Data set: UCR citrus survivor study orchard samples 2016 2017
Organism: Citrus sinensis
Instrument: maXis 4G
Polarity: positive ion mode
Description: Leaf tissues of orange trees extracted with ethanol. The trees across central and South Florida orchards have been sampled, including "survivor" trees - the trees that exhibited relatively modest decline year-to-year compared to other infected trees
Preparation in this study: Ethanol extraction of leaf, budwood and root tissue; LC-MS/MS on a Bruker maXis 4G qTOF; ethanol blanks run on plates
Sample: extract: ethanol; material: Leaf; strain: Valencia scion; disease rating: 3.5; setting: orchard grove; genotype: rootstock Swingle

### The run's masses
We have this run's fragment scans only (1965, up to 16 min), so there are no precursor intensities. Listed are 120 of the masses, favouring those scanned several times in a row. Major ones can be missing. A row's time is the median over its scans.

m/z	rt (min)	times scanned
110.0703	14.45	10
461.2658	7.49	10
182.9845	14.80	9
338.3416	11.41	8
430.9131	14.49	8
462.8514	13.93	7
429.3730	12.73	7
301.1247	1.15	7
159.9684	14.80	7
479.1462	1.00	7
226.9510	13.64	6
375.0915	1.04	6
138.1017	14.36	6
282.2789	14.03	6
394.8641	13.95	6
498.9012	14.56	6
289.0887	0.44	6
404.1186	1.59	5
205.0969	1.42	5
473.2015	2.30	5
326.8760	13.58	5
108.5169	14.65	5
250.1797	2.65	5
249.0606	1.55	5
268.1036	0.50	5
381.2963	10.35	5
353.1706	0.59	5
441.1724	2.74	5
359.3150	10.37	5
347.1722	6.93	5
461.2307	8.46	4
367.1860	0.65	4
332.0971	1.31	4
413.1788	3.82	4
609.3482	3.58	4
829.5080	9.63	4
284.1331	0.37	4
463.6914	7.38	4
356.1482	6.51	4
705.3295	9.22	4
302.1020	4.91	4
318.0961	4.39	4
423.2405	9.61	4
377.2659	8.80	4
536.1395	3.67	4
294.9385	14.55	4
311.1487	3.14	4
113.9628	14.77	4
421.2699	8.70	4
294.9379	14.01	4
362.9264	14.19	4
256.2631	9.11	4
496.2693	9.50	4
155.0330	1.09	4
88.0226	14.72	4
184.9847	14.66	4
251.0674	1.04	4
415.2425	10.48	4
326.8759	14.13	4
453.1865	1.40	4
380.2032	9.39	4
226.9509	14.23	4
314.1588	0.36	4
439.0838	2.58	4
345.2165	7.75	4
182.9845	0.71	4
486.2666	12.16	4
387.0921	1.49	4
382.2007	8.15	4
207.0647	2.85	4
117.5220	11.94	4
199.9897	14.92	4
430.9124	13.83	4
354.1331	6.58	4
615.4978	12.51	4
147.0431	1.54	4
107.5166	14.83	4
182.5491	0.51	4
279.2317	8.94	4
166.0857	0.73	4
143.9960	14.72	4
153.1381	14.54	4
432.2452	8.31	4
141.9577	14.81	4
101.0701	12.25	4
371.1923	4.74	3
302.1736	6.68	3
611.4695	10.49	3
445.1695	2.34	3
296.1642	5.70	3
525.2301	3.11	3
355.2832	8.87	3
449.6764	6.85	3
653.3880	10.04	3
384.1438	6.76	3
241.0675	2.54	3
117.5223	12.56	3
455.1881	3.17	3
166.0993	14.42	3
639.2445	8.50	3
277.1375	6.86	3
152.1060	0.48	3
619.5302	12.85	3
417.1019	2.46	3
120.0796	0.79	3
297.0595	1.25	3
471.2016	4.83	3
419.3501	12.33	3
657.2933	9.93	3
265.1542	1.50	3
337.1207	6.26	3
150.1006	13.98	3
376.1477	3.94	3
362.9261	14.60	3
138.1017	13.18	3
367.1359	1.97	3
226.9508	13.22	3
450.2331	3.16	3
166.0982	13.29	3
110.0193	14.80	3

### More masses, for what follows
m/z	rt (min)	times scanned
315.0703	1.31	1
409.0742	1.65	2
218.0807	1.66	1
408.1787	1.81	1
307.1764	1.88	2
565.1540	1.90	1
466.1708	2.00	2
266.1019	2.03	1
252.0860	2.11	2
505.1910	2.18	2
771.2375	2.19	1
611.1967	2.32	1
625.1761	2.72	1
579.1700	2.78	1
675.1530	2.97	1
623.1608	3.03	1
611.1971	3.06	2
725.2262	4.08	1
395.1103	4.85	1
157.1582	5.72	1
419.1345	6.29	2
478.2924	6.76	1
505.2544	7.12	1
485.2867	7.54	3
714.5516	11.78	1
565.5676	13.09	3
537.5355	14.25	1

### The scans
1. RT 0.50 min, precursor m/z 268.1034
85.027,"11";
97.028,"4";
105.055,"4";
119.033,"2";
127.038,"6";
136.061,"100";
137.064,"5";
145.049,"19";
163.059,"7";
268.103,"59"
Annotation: Likely Adenosine, Nc1ncnc2c1ncn2C1OC(CO)C(O)C1O (C10H13N5O4, [M+H]+). Confidence 0.77.
Assigned peaks: 97.028 C5H5O2+; 145.049 C6H9O4+; 268.103 C10H14N5O4+ precursor
Structure candidates for C10H13N5O4 [M+H]+, most likely first: 0.77 Adenosine, Nc1ncnc2c1ncn2C1OC(CO)C(O)C1O; 0.23 other

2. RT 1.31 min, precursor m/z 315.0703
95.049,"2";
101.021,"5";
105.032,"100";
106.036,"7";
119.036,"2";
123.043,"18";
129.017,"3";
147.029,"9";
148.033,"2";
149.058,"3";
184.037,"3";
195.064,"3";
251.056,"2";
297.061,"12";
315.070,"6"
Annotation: [M+H]+ of C13H14O9; best candidate, uncertain: 2-benzoyloxy-3,4,5-trihydroxyhexanedioic acid, O=C(OC(C(=O)O)C(O)C(O)C(O)C(=O)O)c1ccccc1. Confidence 0.65.
Assigned peaks: 105.032 C7H5O+; 123.043 C7H7O2+; 147.029 C5H7O5+; 297.061 C13H13O8+ loss of H2O; 315.070 C13H15O9+ precursor
Structure candidates for C13H14O9 [M+H]+, most likely first: 0.65 2-benzoyloxy-3,4,5-trihydroxyhexanedioic acid, O=C(OC(C(=O)O)C(O)C(O)C(O)C(=O)O)c1ccccc1; 0.35 other

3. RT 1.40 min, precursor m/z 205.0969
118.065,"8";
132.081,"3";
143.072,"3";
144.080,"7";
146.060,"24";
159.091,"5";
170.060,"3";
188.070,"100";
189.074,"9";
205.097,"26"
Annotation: Tryptophan, C11H12N2O2, [M+H]+, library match (level 2). SMILES NC(Cc1c[nH]c2ccccc12)C(=O)O The spectrum does not separate it from O=C(O)CNCc1c[nH]c2ccccc12. Belongs to Organoheterocyclic compounds > Indoles and derivatives.
Assigned peaks: 118.065 C8H8N+ loss of C3H5NO2; 132.081 C9H10N+ loss of C2H3NO2; 144.080 C10H10N+ loss of CH3NO2; 146.060 C9H8NO+ loss of C2H5NO; 159.091 C10H11N2+ loss of CH2O2; 170.060 C11H8NO+ loss of H2O + NH3; 188.070 C11H10NO2+ loss of NH3; 205.097 C11H13N2O2+ precursor

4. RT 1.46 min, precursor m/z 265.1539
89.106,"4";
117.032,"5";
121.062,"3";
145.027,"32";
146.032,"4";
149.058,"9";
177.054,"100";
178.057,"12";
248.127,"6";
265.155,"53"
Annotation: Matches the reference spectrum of Feruloylputrescine. Formula C14H20N2O3, ion [M+H]+, structure COc1cc(C=CC(=O)NCCCCN)ccc1O. (Cinnamic acids and derivatives).
Assigned peaks: 89.106 C4H13N2+ (piece *NCCCCN); 117.032 C8H5O+; 145.027 C9H5O2+; 149.058 C9H9O2+ (piece *C=Cc1ccc(O)c(OC)c1); 177.054 C10H9O3+ feruloyl acylium; 248.127 C14H18NO3+ loss of NH3; 265.155 C14H21N2O3+ precursor

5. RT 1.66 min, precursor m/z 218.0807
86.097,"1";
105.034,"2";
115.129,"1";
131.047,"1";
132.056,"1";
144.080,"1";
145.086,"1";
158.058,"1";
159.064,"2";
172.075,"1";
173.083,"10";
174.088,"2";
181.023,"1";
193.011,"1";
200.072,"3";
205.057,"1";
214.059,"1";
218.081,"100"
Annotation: [M+H]+ of C12H11NO3; best candidate, uncertain: 2-(1-methyl-4-oxoquinolin-2-yl)acetic acid, Cn1c(CC(=O)O)cc(=O)c2ccccc21. Confidence 0.55. Class: Quinolines and derivatives.
Assigned peaks: 105.034 C7H5O+; 144.080 C10H10N+ loss of C2H2O3; 172.075 C11H10NO+ loss of CH2O2; 200.072 C12H10NO2+ loss of H2O; 218.081 C12H12NO3+ precursor
Structure candidates for C12H11NO3 [M+H]+, most likely first: 0.55 2-(1-methyl-4-oxoquinolin-2-yl)acetic acid, Cn1c(CC(=O)O)cc(=O)c2ccccc21; 0.06 2-(1-methyl-2-oxoquinolin-4-yl)acetic acid, Cn1c(=O)cc(CC(=O)O)c2ccccc21; 0.39 other

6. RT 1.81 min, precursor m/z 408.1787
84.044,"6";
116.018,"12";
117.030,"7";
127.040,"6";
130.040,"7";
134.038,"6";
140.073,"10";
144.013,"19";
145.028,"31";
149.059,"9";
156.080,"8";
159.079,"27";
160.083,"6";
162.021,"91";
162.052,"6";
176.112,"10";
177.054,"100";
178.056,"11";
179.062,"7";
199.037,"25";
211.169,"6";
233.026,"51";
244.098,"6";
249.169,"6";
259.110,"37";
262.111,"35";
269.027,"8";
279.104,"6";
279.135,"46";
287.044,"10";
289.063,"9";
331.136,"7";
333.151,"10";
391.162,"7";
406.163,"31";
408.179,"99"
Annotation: Tentatively CCCC(CCO)SCC(NC(=O)CCC(N)C(=O)O)C(=O)NCC(=O)O or a related isomer (C16H29N3O7S, [M+H]+). Confidence 0.51. Class: Carboxylic acids and derivatives.
Assigned peaks: 84.044 C4H6NO+; 116.018 C4H6NOS+; 117.030 C3H5N2O3+; 130.040 C7H4N3+; 134.038 C3H8N3OS+; 145.028 C9H5O2+; 149.059 C9H9O2+; 156.080 C11H10N+; 162.021 C5H8NO3S+; 177.054 C10H9O3+; 179.062 C12H7N2+; 211.169 C13H23O2+; 249.169 C12H25O5+; 259.110 C11H19N2O3S+; 262.111 C11H20NO4S+; 279.104 C15H19O3S+; 408.179 C16H30N3O7S+ precursor
Structure candidates for C16H29N3O7S [M+H]+, most likely first: 0.23 CCCC(CCO)SCC(NC(=O)CCC(N)C(=O)O)C(=O)NCC(=O)O; 0.77 other

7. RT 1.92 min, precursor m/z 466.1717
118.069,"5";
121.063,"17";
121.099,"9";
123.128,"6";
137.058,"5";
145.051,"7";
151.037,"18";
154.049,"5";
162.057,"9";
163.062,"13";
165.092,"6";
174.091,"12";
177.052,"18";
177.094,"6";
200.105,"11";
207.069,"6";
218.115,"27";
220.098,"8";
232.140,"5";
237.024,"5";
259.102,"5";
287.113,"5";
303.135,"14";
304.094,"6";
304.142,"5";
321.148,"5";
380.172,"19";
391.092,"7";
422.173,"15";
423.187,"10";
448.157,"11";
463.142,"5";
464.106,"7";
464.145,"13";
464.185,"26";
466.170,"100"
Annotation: [M+H]+ of C24H24FN5O2S; best candidate, uncertain: Trelanserin, NC(=O)Cn1c(=O)cc(CCN2CCN(c3nccc4sccc34)CC2)c2ccc(F)cc21. Confidence 0.56.
Assigned peaks: 118.069 C5H12NS+; 177.094 C8H17O2S+; 220.098 C10H11FN5+; 303.135 C21H19O2+; 304.142 C19H18N3O+; 391.092 C22H16FN2O2S+ loss of C2H9N3; 448.157 C24H23FN5OS+ loss of H2O; 466.170 C24H25FN5O2S+ precursor
Structure candidates for C24H24FN5O2S [M+H]+, most likely first: 0.56 Trelanserin, NC(=O)Cn1c(=O)cc(CCN2CCN(c3nccc4sccc34)CC2)c2ccc(F)cc21; 0.44 other

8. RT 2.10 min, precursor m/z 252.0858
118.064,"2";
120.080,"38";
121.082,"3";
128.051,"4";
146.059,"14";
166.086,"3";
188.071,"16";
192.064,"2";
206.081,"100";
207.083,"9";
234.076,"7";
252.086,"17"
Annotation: Likely n-carboxyacetyl-d-phenylalanine, O=C(O)CC(=O)NC(Cc1ccccc1)C(=O)O (C12H13NO5, [M+H]+). Confidence 0.74. Class: Carboxylic acids and derivatives.
Assigned peaks: 120.080 C8H10N+ phenylalanine immonium; 146.059 C9H8NO+; 188.071 C11H10NO2+ loss of CH2O2 + H2O; 206.081 C11H12NO3+ loss of CH2O2; 234.076 C12H12NO4+ loss of H2O; 252.086 C12H14NO5+ precursor
Structure candidates for C12H13NO5 [M+H]+, most likely first: 0.74 n-carboxyacetyl-d-phenylalanine, O=C(O)CC(=O)NC(Cc1ccccc1)C(=O)O; 0.26 other

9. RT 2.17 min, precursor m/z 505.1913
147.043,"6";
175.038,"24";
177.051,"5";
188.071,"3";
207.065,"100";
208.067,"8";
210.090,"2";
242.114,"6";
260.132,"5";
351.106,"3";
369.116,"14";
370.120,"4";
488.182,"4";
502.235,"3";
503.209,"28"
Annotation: Tentatively COc1cc(C=CC(=O)OCC2OC(OCC(O)C(C)(O)CO)C(O)C(O)C2O)cc(OC)c1O or a related isomer (C22H32O13, [M+H]+). Confidence 0.51. Class: Fatty Acyls.
Assigned peaks: 147.043 C9H7O2+; 175.038 C10H7O3+; 207.065 C11H11O4+; 369.116 C17H21O9+
Structure candidates for C22H32O13 [M+H]+, most likely first: 0.25 COc1cc(C=CC(=O)OCC2OC(OCC(O)C(C)(O)CO)C(O)C(O)C2O)cc(OC)c1O; 0.10 COc1cc(C=CC(=O)OCC2OC(OCC(C)(O)C(O)CO)C(O)C(O)C2O)cc(OC)c1O; 0.65 other

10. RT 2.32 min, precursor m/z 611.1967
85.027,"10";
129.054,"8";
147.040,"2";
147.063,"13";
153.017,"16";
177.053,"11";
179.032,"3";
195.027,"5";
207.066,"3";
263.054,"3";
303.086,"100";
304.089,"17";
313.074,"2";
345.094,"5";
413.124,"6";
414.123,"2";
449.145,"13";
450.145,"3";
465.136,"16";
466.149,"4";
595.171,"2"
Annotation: Neohesperidin, COc1ccc(C2CC(=O)c3c(O)cc(OC4OC(CO)C(O)C(O)C4OC4OC(C)C(O)C(O)C4O)cc3O2)cc1O or a close isomer (C28H34O15, [M+H]+). Confidence 0.95. Class: Flavonoids.
Assigned peaks: 129.054 C6H9O3+; 153.017 C7H5O4+; 177.053 C10H9O3+; 195.027 C9H7O5+; 303.086 C16H15O6+; 345.094 C18H17O7+; 413.124 C22H21O8+; 449.145 C22H25O10+; 465.136 C22H25O11+

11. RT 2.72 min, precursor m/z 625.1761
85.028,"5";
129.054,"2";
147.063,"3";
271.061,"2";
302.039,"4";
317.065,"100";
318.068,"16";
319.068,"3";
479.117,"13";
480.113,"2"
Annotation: isorhamnetin-3-O-rutinoside, C28H32O16, [M+H]+, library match (level 2). SMILES COc1cc(-c2oc3cc(O)cc(O)c3c(=O)c2OC2OC(COC3OC(C)C(O)C(O)C3O)C(O)C(O)C2O)ccc1O Could also be Isorhamnetin 3-O-neohesperidoside (COc1cc(-c2oc3cc(O)cc(O)c3c(=O)c2OC2OC(CO)C(O)C(O)C2OC2OC(C)C(O)C(O)C2O)ccc1O). (Flavonoids).
Assigned peaks: 85.028 C4H5O2+; 129.054 C6H9O3+; 317.065 C16H13O7+; 479.117 C22H23O12+

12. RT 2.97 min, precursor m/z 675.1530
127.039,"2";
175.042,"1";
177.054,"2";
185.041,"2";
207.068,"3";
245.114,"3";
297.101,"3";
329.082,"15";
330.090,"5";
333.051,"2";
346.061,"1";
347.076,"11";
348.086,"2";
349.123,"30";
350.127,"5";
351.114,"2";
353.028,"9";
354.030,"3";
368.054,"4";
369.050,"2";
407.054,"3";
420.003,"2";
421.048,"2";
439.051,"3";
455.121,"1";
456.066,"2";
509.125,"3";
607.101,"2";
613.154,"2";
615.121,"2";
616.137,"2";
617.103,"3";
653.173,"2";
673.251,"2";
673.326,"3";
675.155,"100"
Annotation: Tentatively COc1cc(-c2oc3c(OC)c(O)cc(O)c3c(=O)c2OC2OC(COC(=O)CC(C)(O)CC(=O)O)C(O)C(O)C2O)ccc1O or a related isomer (C29H32O17, [M+Na]+). Confidence 0.51.
Assigned peaks: 127.039 C6H7O3+; 185.041 C6H10NaO5+; 245.114 C13H18NaO3+; 421.048 C11H17O17+; 613.154 C28H30NaO14+ loss of CH2O3; 675.155 C29H32NaO17+ precursor
Structure candidates for C29H32O17 [M+Na]+, most likely first: 0.30 COc1cc(-c2oc3c(OC)c(O)cc(O)c3c(=O)c2OC2OC(COC(=O)CC(C)(O)CC(=O)O)C(O)C(O)C2O)ccc1O; 0.70 other

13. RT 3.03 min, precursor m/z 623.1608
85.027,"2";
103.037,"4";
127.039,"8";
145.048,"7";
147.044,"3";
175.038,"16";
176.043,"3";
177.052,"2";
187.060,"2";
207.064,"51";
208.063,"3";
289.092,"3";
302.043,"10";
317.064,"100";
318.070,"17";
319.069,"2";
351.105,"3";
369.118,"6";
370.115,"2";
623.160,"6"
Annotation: Tentatively COc1cc(-c2oc3cc(O)cc(O)c3c(=O)c2OC2OC(COC(=O)CC(C)(O)CC(=O)O)C(O)C(O)C2O)ccc1O or a related isomer (C28H30O16, [M+H]+). Confidence 0.52.
Assigned peaks: 127.039 C6H7O3+; 175.038 C10H7O3+; 207.064 C11H11O4+; 317.064 C16H13O7+; 369.118 C17H21O9+; 623.160 C28H31O16+ precursor
Structure candidates for C28H30O16 [M+H]+, most likely first: 0.23 COc1cc(-c2oc3cc(O)cc(O)c3c(=O)c2OC2OC(COC(=O)CC(C)(O)CC(=O)O)C(O)C(O)C2O)ccc1O; 0.77 other

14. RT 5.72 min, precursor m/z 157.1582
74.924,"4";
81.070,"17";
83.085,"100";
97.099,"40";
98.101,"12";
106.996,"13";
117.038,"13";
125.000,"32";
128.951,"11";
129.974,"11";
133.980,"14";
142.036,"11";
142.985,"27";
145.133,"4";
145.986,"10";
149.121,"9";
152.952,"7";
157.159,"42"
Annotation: Tentatively Menthol(-), CC1CCC(C(C)C)C(O)C1 or a related isomer (C10H20O, [M+H]+). Some main peaks are unassigned, so the spectrum may be mixed.

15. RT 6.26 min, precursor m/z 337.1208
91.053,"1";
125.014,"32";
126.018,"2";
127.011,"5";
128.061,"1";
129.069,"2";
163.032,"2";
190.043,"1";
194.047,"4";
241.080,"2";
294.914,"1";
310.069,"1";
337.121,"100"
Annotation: Neutral formula C19H17ClN4 ([M+H]+); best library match Fenbuconazole, SMILES N#CC(CCc1ccc(Cl)cc1)(Cn1cncn1)c1ccccc1. Belongs to Linear 1,3-diarylpropanoids.
Assigned peaks: 91.053 C7H7+ benzyl/tropylium; 125.014 C7H6Cl+ chlorobenzyl; 129.069 C10H9+; 163.032 C10H8Cl+; 190.043 C11H9ClN+; 194.047 C9H9ClN3+; 337.121 C19H18ClN4+ precursor

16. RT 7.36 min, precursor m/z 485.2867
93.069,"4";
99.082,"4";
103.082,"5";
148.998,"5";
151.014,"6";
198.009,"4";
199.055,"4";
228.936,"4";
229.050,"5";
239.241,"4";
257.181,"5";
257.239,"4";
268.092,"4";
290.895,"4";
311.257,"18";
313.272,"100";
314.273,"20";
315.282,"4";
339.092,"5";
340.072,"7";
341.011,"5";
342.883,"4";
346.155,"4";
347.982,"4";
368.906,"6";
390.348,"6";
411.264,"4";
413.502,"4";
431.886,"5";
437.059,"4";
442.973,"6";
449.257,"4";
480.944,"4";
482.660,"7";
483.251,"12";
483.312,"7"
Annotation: Probably LPG 16:0, C22H45O9P, as [M+H]+. Confidence 0.74.
Assigned peaks: 148.998 C4H6O4P+; 311.257 C19H35O3+; 313.272 C19H37O3+

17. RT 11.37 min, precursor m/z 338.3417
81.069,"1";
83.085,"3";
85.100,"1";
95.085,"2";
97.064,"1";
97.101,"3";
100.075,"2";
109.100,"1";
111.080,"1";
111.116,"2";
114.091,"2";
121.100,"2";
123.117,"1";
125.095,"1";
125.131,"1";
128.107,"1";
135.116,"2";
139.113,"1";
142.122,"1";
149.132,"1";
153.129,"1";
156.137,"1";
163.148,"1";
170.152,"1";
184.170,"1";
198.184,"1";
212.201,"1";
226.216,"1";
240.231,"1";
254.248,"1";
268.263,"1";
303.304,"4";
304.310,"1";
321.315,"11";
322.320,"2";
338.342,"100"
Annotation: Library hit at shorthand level: FA 22:1 amide | C22H43NO | [M+H]+. Class: fatty acid amide.
Assigned peaks: 81.069 C6H9+; 83.085 C6H11+; 85.100 C6H13+; 95.085 C7H11+; 97.064 C6H9O+; 97.101 C7H13+; 100.075 C5H10NO+; 109.100 C8H13+; 111.080 C7H11O+; 111.116 C8H15+; 114.091 C6H12NO+; 121.100 C9H13+; 123.117 C9H15+; 125.095 C8H13O+; 125.131 C9H17+; 128.107 C7H14NO+; 135.116 C10H15+; 139.113 C9H15O+; 142.122 C8H16NO+; 149.132 C11H17+; 156.137 C9H18NO+; 163.148 C12H19+; 184.170 C11H22NO+; 198.184 C12H24NO+; 212.201 C13H26NO+; 226.216 C14H28NO+; 240.231 C15H30NO+ loss of C7H14; 254.248 C16H32NO+ loss of C6H12; 268.263 C17H34NO+ loss of C5H10; 303.304 C22H39+ loss of H2O + NH3; 321.315 C22H41O+ loss of NH3; 338.342 C22H44NO+ precursor

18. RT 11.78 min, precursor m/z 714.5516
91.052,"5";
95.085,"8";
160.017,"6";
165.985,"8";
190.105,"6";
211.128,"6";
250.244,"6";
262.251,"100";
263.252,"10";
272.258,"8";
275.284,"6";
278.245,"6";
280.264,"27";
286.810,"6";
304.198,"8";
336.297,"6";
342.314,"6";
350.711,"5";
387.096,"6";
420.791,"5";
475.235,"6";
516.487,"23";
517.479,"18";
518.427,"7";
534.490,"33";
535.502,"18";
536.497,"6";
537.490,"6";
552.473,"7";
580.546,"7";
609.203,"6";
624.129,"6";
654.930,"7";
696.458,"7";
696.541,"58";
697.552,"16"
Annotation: Tentatively the lipid HexCer 34:2;O3 (C40H75NO9, [M+H]+). Confidence 0.63.
Assigned peaks: 95.085 C7H11+; 262.251 C18H32N+; 272.258 C16H34NO2+; 280.264 C18H34NO+; 342.314 C24H40N+; 534.490 C34H64NO3+; 696.541 C40H74NO8+ loss of H2O

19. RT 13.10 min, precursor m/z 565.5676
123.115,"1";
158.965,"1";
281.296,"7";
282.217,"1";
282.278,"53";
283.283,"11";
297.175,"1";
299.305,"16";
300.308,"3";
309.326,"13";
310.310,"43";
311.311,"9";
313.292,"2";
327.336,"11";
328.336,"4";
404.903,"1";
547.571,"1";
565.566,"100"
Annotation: [M+H]+ of C36H72N2O2; probably N-[2-(hexadecanoylamino)ethyl]octadecanamide, CCCCCCCCCCCCCCCCCC(=O)NCCNC(=O)CCCCCCCCCCCCCCC or a near isomer. Confidence 0.72.
Assigned peaks: 281.296 C18H37N2+; 282.278 C18H36NO+; 299.305 C18H39N2O+; 309.326 C20H41N2+; 310.310 C20H40NO+; 327.336 C20H43N2O+; 565.566 C36H73N2O2+ precursor

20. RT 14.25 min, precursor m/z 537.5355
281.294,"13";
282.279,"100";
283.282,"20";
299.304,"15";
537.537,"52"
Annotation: Tentatively N-[2-(hexadecanoylamino)ethyl]hexadecanamide, CCCCCCCCCCCCCCCC(=O)NCCNC(=O)CCCCCCCCCCCCCCC or a related isomer (C34H68N2O2, [M+H]+). Confidence 0.68. Class: Fatty Acyls.
Assigned peaks: 281.294 C18H37N2+; 282.279 C18H36NO+; 299.304 C18H39N2O+; 537.537 C34H69N2O2+ precursor

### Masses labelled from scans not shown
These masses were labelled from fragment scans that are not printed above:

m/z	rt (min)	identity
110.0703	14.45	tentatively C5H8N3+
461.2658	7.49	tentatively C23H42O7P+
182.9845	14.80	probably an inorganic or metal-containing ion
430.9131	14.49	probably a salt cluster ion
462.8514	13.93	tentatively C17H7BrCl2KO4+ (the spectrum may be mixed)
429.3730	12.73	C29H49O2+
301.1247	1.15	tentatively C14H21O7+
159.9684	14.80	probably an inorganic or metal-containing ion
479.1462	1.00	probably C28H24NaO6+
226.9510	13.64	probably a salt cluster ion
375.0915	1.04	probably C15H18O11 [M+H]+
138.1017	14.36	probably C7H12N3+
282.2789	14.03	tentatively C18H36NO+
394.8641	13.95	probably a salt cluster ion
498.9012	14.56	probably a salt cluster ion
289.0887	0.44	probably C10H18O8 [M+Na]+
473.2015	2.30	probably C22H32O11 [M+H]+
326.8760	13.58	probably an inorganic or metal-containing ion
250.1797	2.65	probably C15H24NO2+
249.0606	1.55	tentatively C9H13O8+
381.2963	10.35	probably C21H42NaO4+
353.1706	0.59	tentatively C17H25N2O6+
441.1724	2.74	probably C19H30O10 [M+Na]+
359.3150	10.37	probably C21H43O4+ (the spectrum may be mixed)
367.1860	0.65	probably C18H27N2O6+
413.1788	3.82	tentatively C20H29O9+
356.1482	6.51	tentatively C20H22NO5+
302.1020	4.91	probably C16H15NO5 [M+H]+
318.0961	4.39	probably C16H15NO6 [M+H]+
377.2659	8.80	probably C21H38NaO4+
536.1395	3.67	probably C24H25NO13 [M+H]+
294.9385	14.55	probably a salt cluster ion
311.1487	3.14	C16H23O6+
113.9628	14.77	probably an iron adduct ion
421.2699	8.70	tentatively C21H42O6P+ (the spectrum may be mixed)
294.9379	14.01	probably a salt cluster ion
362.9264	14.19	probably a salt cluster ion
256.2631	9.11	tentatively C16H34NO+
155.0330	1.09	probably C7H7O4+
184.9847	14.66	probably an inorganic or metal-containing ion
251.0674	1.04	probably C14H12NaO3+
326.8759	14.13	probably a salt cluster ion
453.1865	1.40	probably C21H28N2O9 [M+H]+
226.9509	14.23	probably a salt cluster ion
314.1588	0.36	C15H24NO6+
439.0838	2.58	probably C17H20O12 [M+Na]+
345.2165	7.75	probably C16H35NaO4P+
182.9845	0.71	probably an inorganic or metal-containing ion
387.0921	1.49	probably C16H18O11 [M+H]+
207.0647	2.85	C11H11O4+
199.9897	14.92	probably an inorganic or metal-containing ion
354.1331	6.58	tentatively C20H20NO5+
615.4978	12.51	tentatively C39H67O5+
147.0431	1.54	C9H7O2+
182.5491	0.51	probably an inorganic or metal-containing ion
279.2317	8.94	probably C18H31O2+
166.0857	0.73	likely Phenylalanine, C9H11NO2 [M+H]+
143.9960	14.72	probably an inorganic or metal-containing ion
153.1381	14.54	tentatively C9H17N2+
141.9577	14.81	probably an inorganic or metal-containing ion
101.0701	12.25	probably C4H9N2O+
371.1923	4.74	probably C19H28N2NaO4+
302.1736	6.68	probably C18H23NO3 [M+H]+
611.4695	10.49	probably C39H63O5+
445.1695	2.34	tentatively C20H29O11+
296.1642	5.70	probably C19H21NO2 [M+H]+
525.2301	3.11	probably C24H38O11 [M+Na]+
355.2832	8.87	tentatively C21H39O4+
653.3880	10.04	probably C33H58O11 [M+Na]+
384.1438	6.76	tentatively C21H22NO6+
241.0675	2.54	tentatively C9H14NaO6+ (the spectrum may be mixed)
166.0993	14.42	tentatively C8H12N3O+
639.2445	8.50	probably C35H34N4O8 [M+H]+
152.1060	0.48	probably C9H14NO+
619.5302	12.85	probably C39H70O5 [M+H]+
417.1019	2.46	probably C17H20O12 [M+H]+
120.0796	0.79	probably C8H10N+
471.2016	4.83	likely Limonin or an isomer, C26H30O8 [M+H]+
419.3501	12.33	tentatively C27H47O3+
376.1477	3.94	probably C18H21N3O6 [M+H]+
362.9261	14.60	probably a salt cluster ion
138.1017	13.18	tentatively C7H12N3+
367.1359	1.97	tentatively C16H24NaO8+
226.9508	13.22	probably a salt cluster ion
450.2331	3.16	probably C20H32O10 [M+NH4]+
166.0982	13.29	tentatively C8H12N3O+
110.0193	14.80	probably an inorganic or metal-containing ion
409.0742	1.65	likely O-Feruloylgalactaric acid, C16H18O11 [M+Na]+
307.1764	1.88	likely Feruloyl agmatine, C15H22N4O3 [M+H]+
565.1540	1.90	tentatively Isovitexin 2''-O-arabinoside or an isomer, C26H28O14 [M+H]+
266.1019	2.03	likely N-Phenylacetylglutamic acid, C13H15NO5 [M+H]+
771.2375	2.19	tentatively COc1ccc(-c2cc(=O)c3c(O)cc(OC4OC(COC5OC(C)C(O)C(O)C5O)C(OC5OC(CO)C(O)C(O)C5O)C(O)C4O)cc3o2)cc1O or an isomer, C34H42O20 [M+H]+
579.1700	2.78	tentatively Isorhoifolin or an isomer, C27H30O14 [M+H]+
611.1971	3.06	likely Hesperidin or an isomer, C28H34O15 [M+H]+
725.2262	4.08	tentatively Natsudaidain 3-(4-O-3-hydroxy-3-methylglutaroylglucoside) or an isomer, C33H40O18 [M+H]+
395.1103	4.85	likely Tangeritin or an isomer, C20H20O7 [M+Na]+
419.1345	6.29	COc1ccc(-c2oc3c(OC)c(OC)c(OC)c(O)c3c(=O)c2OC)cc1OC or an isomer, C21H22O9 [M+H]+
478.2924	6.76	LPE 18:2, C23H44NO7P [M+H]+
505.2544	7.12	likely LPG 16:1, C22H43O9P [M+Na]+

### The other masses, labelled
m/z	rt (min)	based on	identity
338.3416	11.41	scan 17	putatively FA 22:1 amide, C22H43NO [M+H]+, usually a lab contaminant
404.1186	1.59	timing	probably [M+NH4]+ of the molecule that gives 409.0742 (likely O-Feruloylgalactaric acid)
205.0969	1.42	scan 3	putatively Tryptophan or an isomer, C11H12N2O2 [M+H]+
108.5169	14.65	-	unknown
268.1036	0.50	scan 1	likely Adenosine, C10H13N5O4 [M+H]+
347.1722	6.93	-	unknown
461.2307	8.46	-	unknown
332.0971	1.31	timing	probably [M+NH4]+ of the molecule that gives 315.0703 (C13H14O9)
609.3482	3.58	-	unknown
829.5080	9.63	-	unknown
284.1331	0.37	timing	probably [M+NH4]+ of the molecule that gives 289.0887 (C10H18O8)
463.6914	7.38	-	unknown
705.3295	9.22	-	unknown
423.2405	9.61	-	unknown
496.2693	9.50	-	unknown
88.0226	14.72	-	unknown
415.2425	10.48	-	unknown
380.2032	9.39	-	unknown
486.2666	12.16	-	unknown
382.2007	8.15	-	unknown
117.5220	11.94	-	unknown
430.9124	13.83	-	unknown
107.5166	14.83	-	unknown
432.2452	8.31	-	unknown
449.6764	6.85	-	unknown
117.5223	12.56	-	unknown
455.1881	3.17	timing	probably [M+Na]+ of the molecule that gives 450.2331 (C20H32O10)
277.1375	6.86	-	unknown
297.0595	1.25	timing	probably [M+H-H2O]+ of the molecule that gives 315.0703 (C13H14O9)
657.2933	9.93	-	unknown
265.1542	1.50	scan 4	putatively Feruloylputrescine, C14H20N2O3 [M+H]+
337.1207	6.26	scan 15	putatively Fenbuconazole, C19H17ClN4 [M+H]+
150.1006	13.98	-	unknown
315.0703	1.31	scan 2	tentatively 2-benzoyloxy-3,4,5-trihydroxyhexanedioic acid, C13H14O9 [M+H]+
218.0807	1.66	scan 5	tentatively 2-(1-methyl-4-oxoquinolin-2-yl)acetic acid, C12H11NO3 [M+H]+
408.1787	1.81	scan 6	tentatively CCCC(CCO)SCC(NC(=O)CCC(N)C(=O)O)C(=O)NCC(=O)O or an isomer, C16H29N3O7S [M+H]+
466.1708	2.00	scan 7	tentatively Trelanserin, C24H24FN5O2S [M+H]+
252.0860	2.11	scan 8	likely n-carboxyacetyl-d-phenylalanine, C12H13NO5 [M+H]+
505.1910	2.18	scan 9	tentatively COc1cc(C=CC(=O)OCC2OC(OCC(O)C(C)(O)CO)C(O)C(O)C2O)cc(OC)c1O or an isomer, C22H32O13 [M+H]+
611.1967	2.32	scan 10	Neohesperidin or an isomer, C28H34O15 [M+H]+
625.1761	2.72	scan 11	putatively isorhamnetin-3-O-rutinoside or an isomer, C28H32O16 [M+H]+
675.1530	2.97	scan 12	tentatively COc1cc(-c2oc3c(OC)c(O)cc(O)c3c(=O)c2OC2OC(COC(=O)CC(C)(O)CC(=O)O)C(O)C(O)C2O)ccc1O or an isomer, C29H32O17 [M+Na]+
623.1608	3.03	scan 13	tentatively COc1cc(-c2oc3cc(O)cc(O)c3c(=O)c2OC2OC(COC(=O)CC(C)(O)CC(=O)O)C(O)C(O)C2O)ccc1O or an isomer, C28H30O16 [M+H]+
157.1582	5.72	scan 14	tentatively Menthol(-) or an isomer, C10H20O [M+H]+ (the spectrum may be mixed)
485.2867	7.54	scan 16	likely LPG 16:0, C22H45O9P [M+H]+
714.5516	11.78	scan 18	tentatively HexCer 34:2;O3, C40H75NO9 [M+H]+
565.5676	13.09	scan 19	likely N-[2-(hexadecanoylamino)ethyl]octadecanamide or an isomer, C36H72N2O2 [M+H]+, usually a lab contaminant
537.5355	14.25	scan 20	tentatively N-[2-(hexadecanoylamino)ethyl]hexadecanamide or an isomer, C34H68N2O2 [M+H]+, usually a lab contaminant

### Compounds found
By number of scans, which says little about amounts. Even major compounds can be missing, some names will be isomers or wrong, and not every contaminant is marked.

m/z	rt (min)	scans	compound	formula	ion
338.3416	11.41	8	putatively FA 22:1 amide, usually a lab contaminant	C22H43NO	[M+H]+
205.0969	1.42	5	putatively Tryptophan or an isomer	C11H12N2O2	[M+H]+
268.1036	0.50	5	likely Adenosine	C10H13N5O4	[M+H]+
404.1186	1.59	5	likely O-Feruloylgalactaric acid	C16H18O11	probably [M+NH4]+
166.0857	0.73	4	likely Phenylalanine	C9H11NO2	[M+H]+
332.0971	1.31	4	tentatively 2-benzoyloxy-3,4,5-trihydroxyhexanedioic acid	C13H14O9	probably [M+NH4]+
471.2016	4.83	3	likely Limonin or an isomer	C26H30O8	[M+H]+
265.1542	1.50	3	putatively Feruloylputrescine	C14H20N2O3	[M+H]+
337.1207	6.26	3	putatively Fenbuconazole	C19H17ClN4	[M+H]+
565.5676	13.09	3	likely N-[2-(hexadecanoylamino)ethyl]octadecanamide or an isomer, usually a lab contaminant	C36H72N2O2	[M+H]+
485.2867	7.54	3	likely LPG 16:0	C22H45O9P	[M+H]+
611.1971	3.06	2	likely Hesperidin or an isomer	C28H34O15	[M+H]+
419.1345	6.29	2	COc1ccc(-c2oc3c(OC)c(OC)c(OC)c(O)c3c(=O)c2OC)cc1OC or an isomer	C21H22O9	[M+H]+
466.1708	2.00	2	tentatively Trelanserin	C24H24FN5O2S	[M+H]+
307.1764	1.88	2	likely Feruloyl agmatine	C15H22N4O3	[M+H]+
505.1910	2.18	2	tentatively COc1cc(C=CC(=O)OCC2OC(OCC(O)C(C)(O)CO)C(O)C(O)C2O)cc(OC)c1O or an isomer	C22H32O13	[M+H]+
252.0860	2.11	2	likely n-carboxyacetyl-d-phenylalanine	C12H13NO5	[M+H]+
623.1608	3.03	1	tentatively COc1cc(-c2oc3cc(O)cc(O)c3c(=O)c2OC2OC(COC(=O)CC(C)(O)CC(=O)O)C(O)C(O)C2O)ccc1O or an isomer	C28H30O16	[M+H]+
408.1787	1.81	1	tentatively CCCC(CCO)SCC(NC(=O)CCC(N)C(=O)O)C(=O)NCC(=O)O or an isomer	C16H29N3O7S	[M+H]+
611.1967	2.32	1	Neohesperidin or an isomer	C28H34O15	[M+H]+
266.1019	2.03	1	likely N-Phenylacetylglutamic acid	C13H15NO5	[M+H]+
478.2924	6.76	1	LPE 18:2	C23H44NO7P	[M+H]+
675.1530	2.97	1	tentatively COc1cc(-c2oc3c(OC)c(O)cc(O)c3c(=O)c2OC2OC(COC(=O)CC(C)(O)CC(=O)O)C(O)C(O)C2O)ccc1O or an isomer	C29H32O17	[M+Na]+
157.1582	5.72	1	tentatively Menthol(-) or an isomer (the spectrum may be mixed)	C10H20O	[M+H]+
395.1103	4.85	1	likely Tangeritin or an isomer	C20H20O7	[M+Na]+
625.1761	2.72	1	putatively isorhamnetin-3-O-rutinoside or an isomer	C28H32O16	[M+H]+
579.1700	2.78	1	tentatively Isorhoifolin or an isomer	C27H30O14	[M+H]+
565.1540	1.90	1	tentatively Isovitexin 2''-O-arabinoside or an isomer	C26H28O14	[M+H]+
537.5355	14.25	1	tentatively N-[2-(hexadecanoylamino)ethyl]hexadecanamide or an isomer, usually a lab contaminant	C34H68N2O2	[M+H]+
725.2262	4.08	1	tentatively Natsudaidain 3-(4-O-3-hydroxy-3-methylglutaroylglucoside) or an isomer	C33H40O18	[M+H]+
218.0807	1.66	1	tentatively 2-(1-methyl-4-oxoquinolin-2-yl)acetic acid	C12H11NO3	[M+H]+
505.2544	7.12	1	likely LPG 16:1	C22H43O9P	[M+Na]+
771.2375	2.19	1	tentatively COc1ccc(-c2cc(=O)c3c(O)cc(OC4OC(COC5OC(C)C(O)C(O)C5O)C(OC5OC(CO)C(O)C(O)C5O)C(O)C4O)cc3o2)cc1O or an isomer	C34H42O20	[M+H]+
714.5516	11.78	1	tentatively HexCer 34:2;O3	C40H75NO9	[M+H]+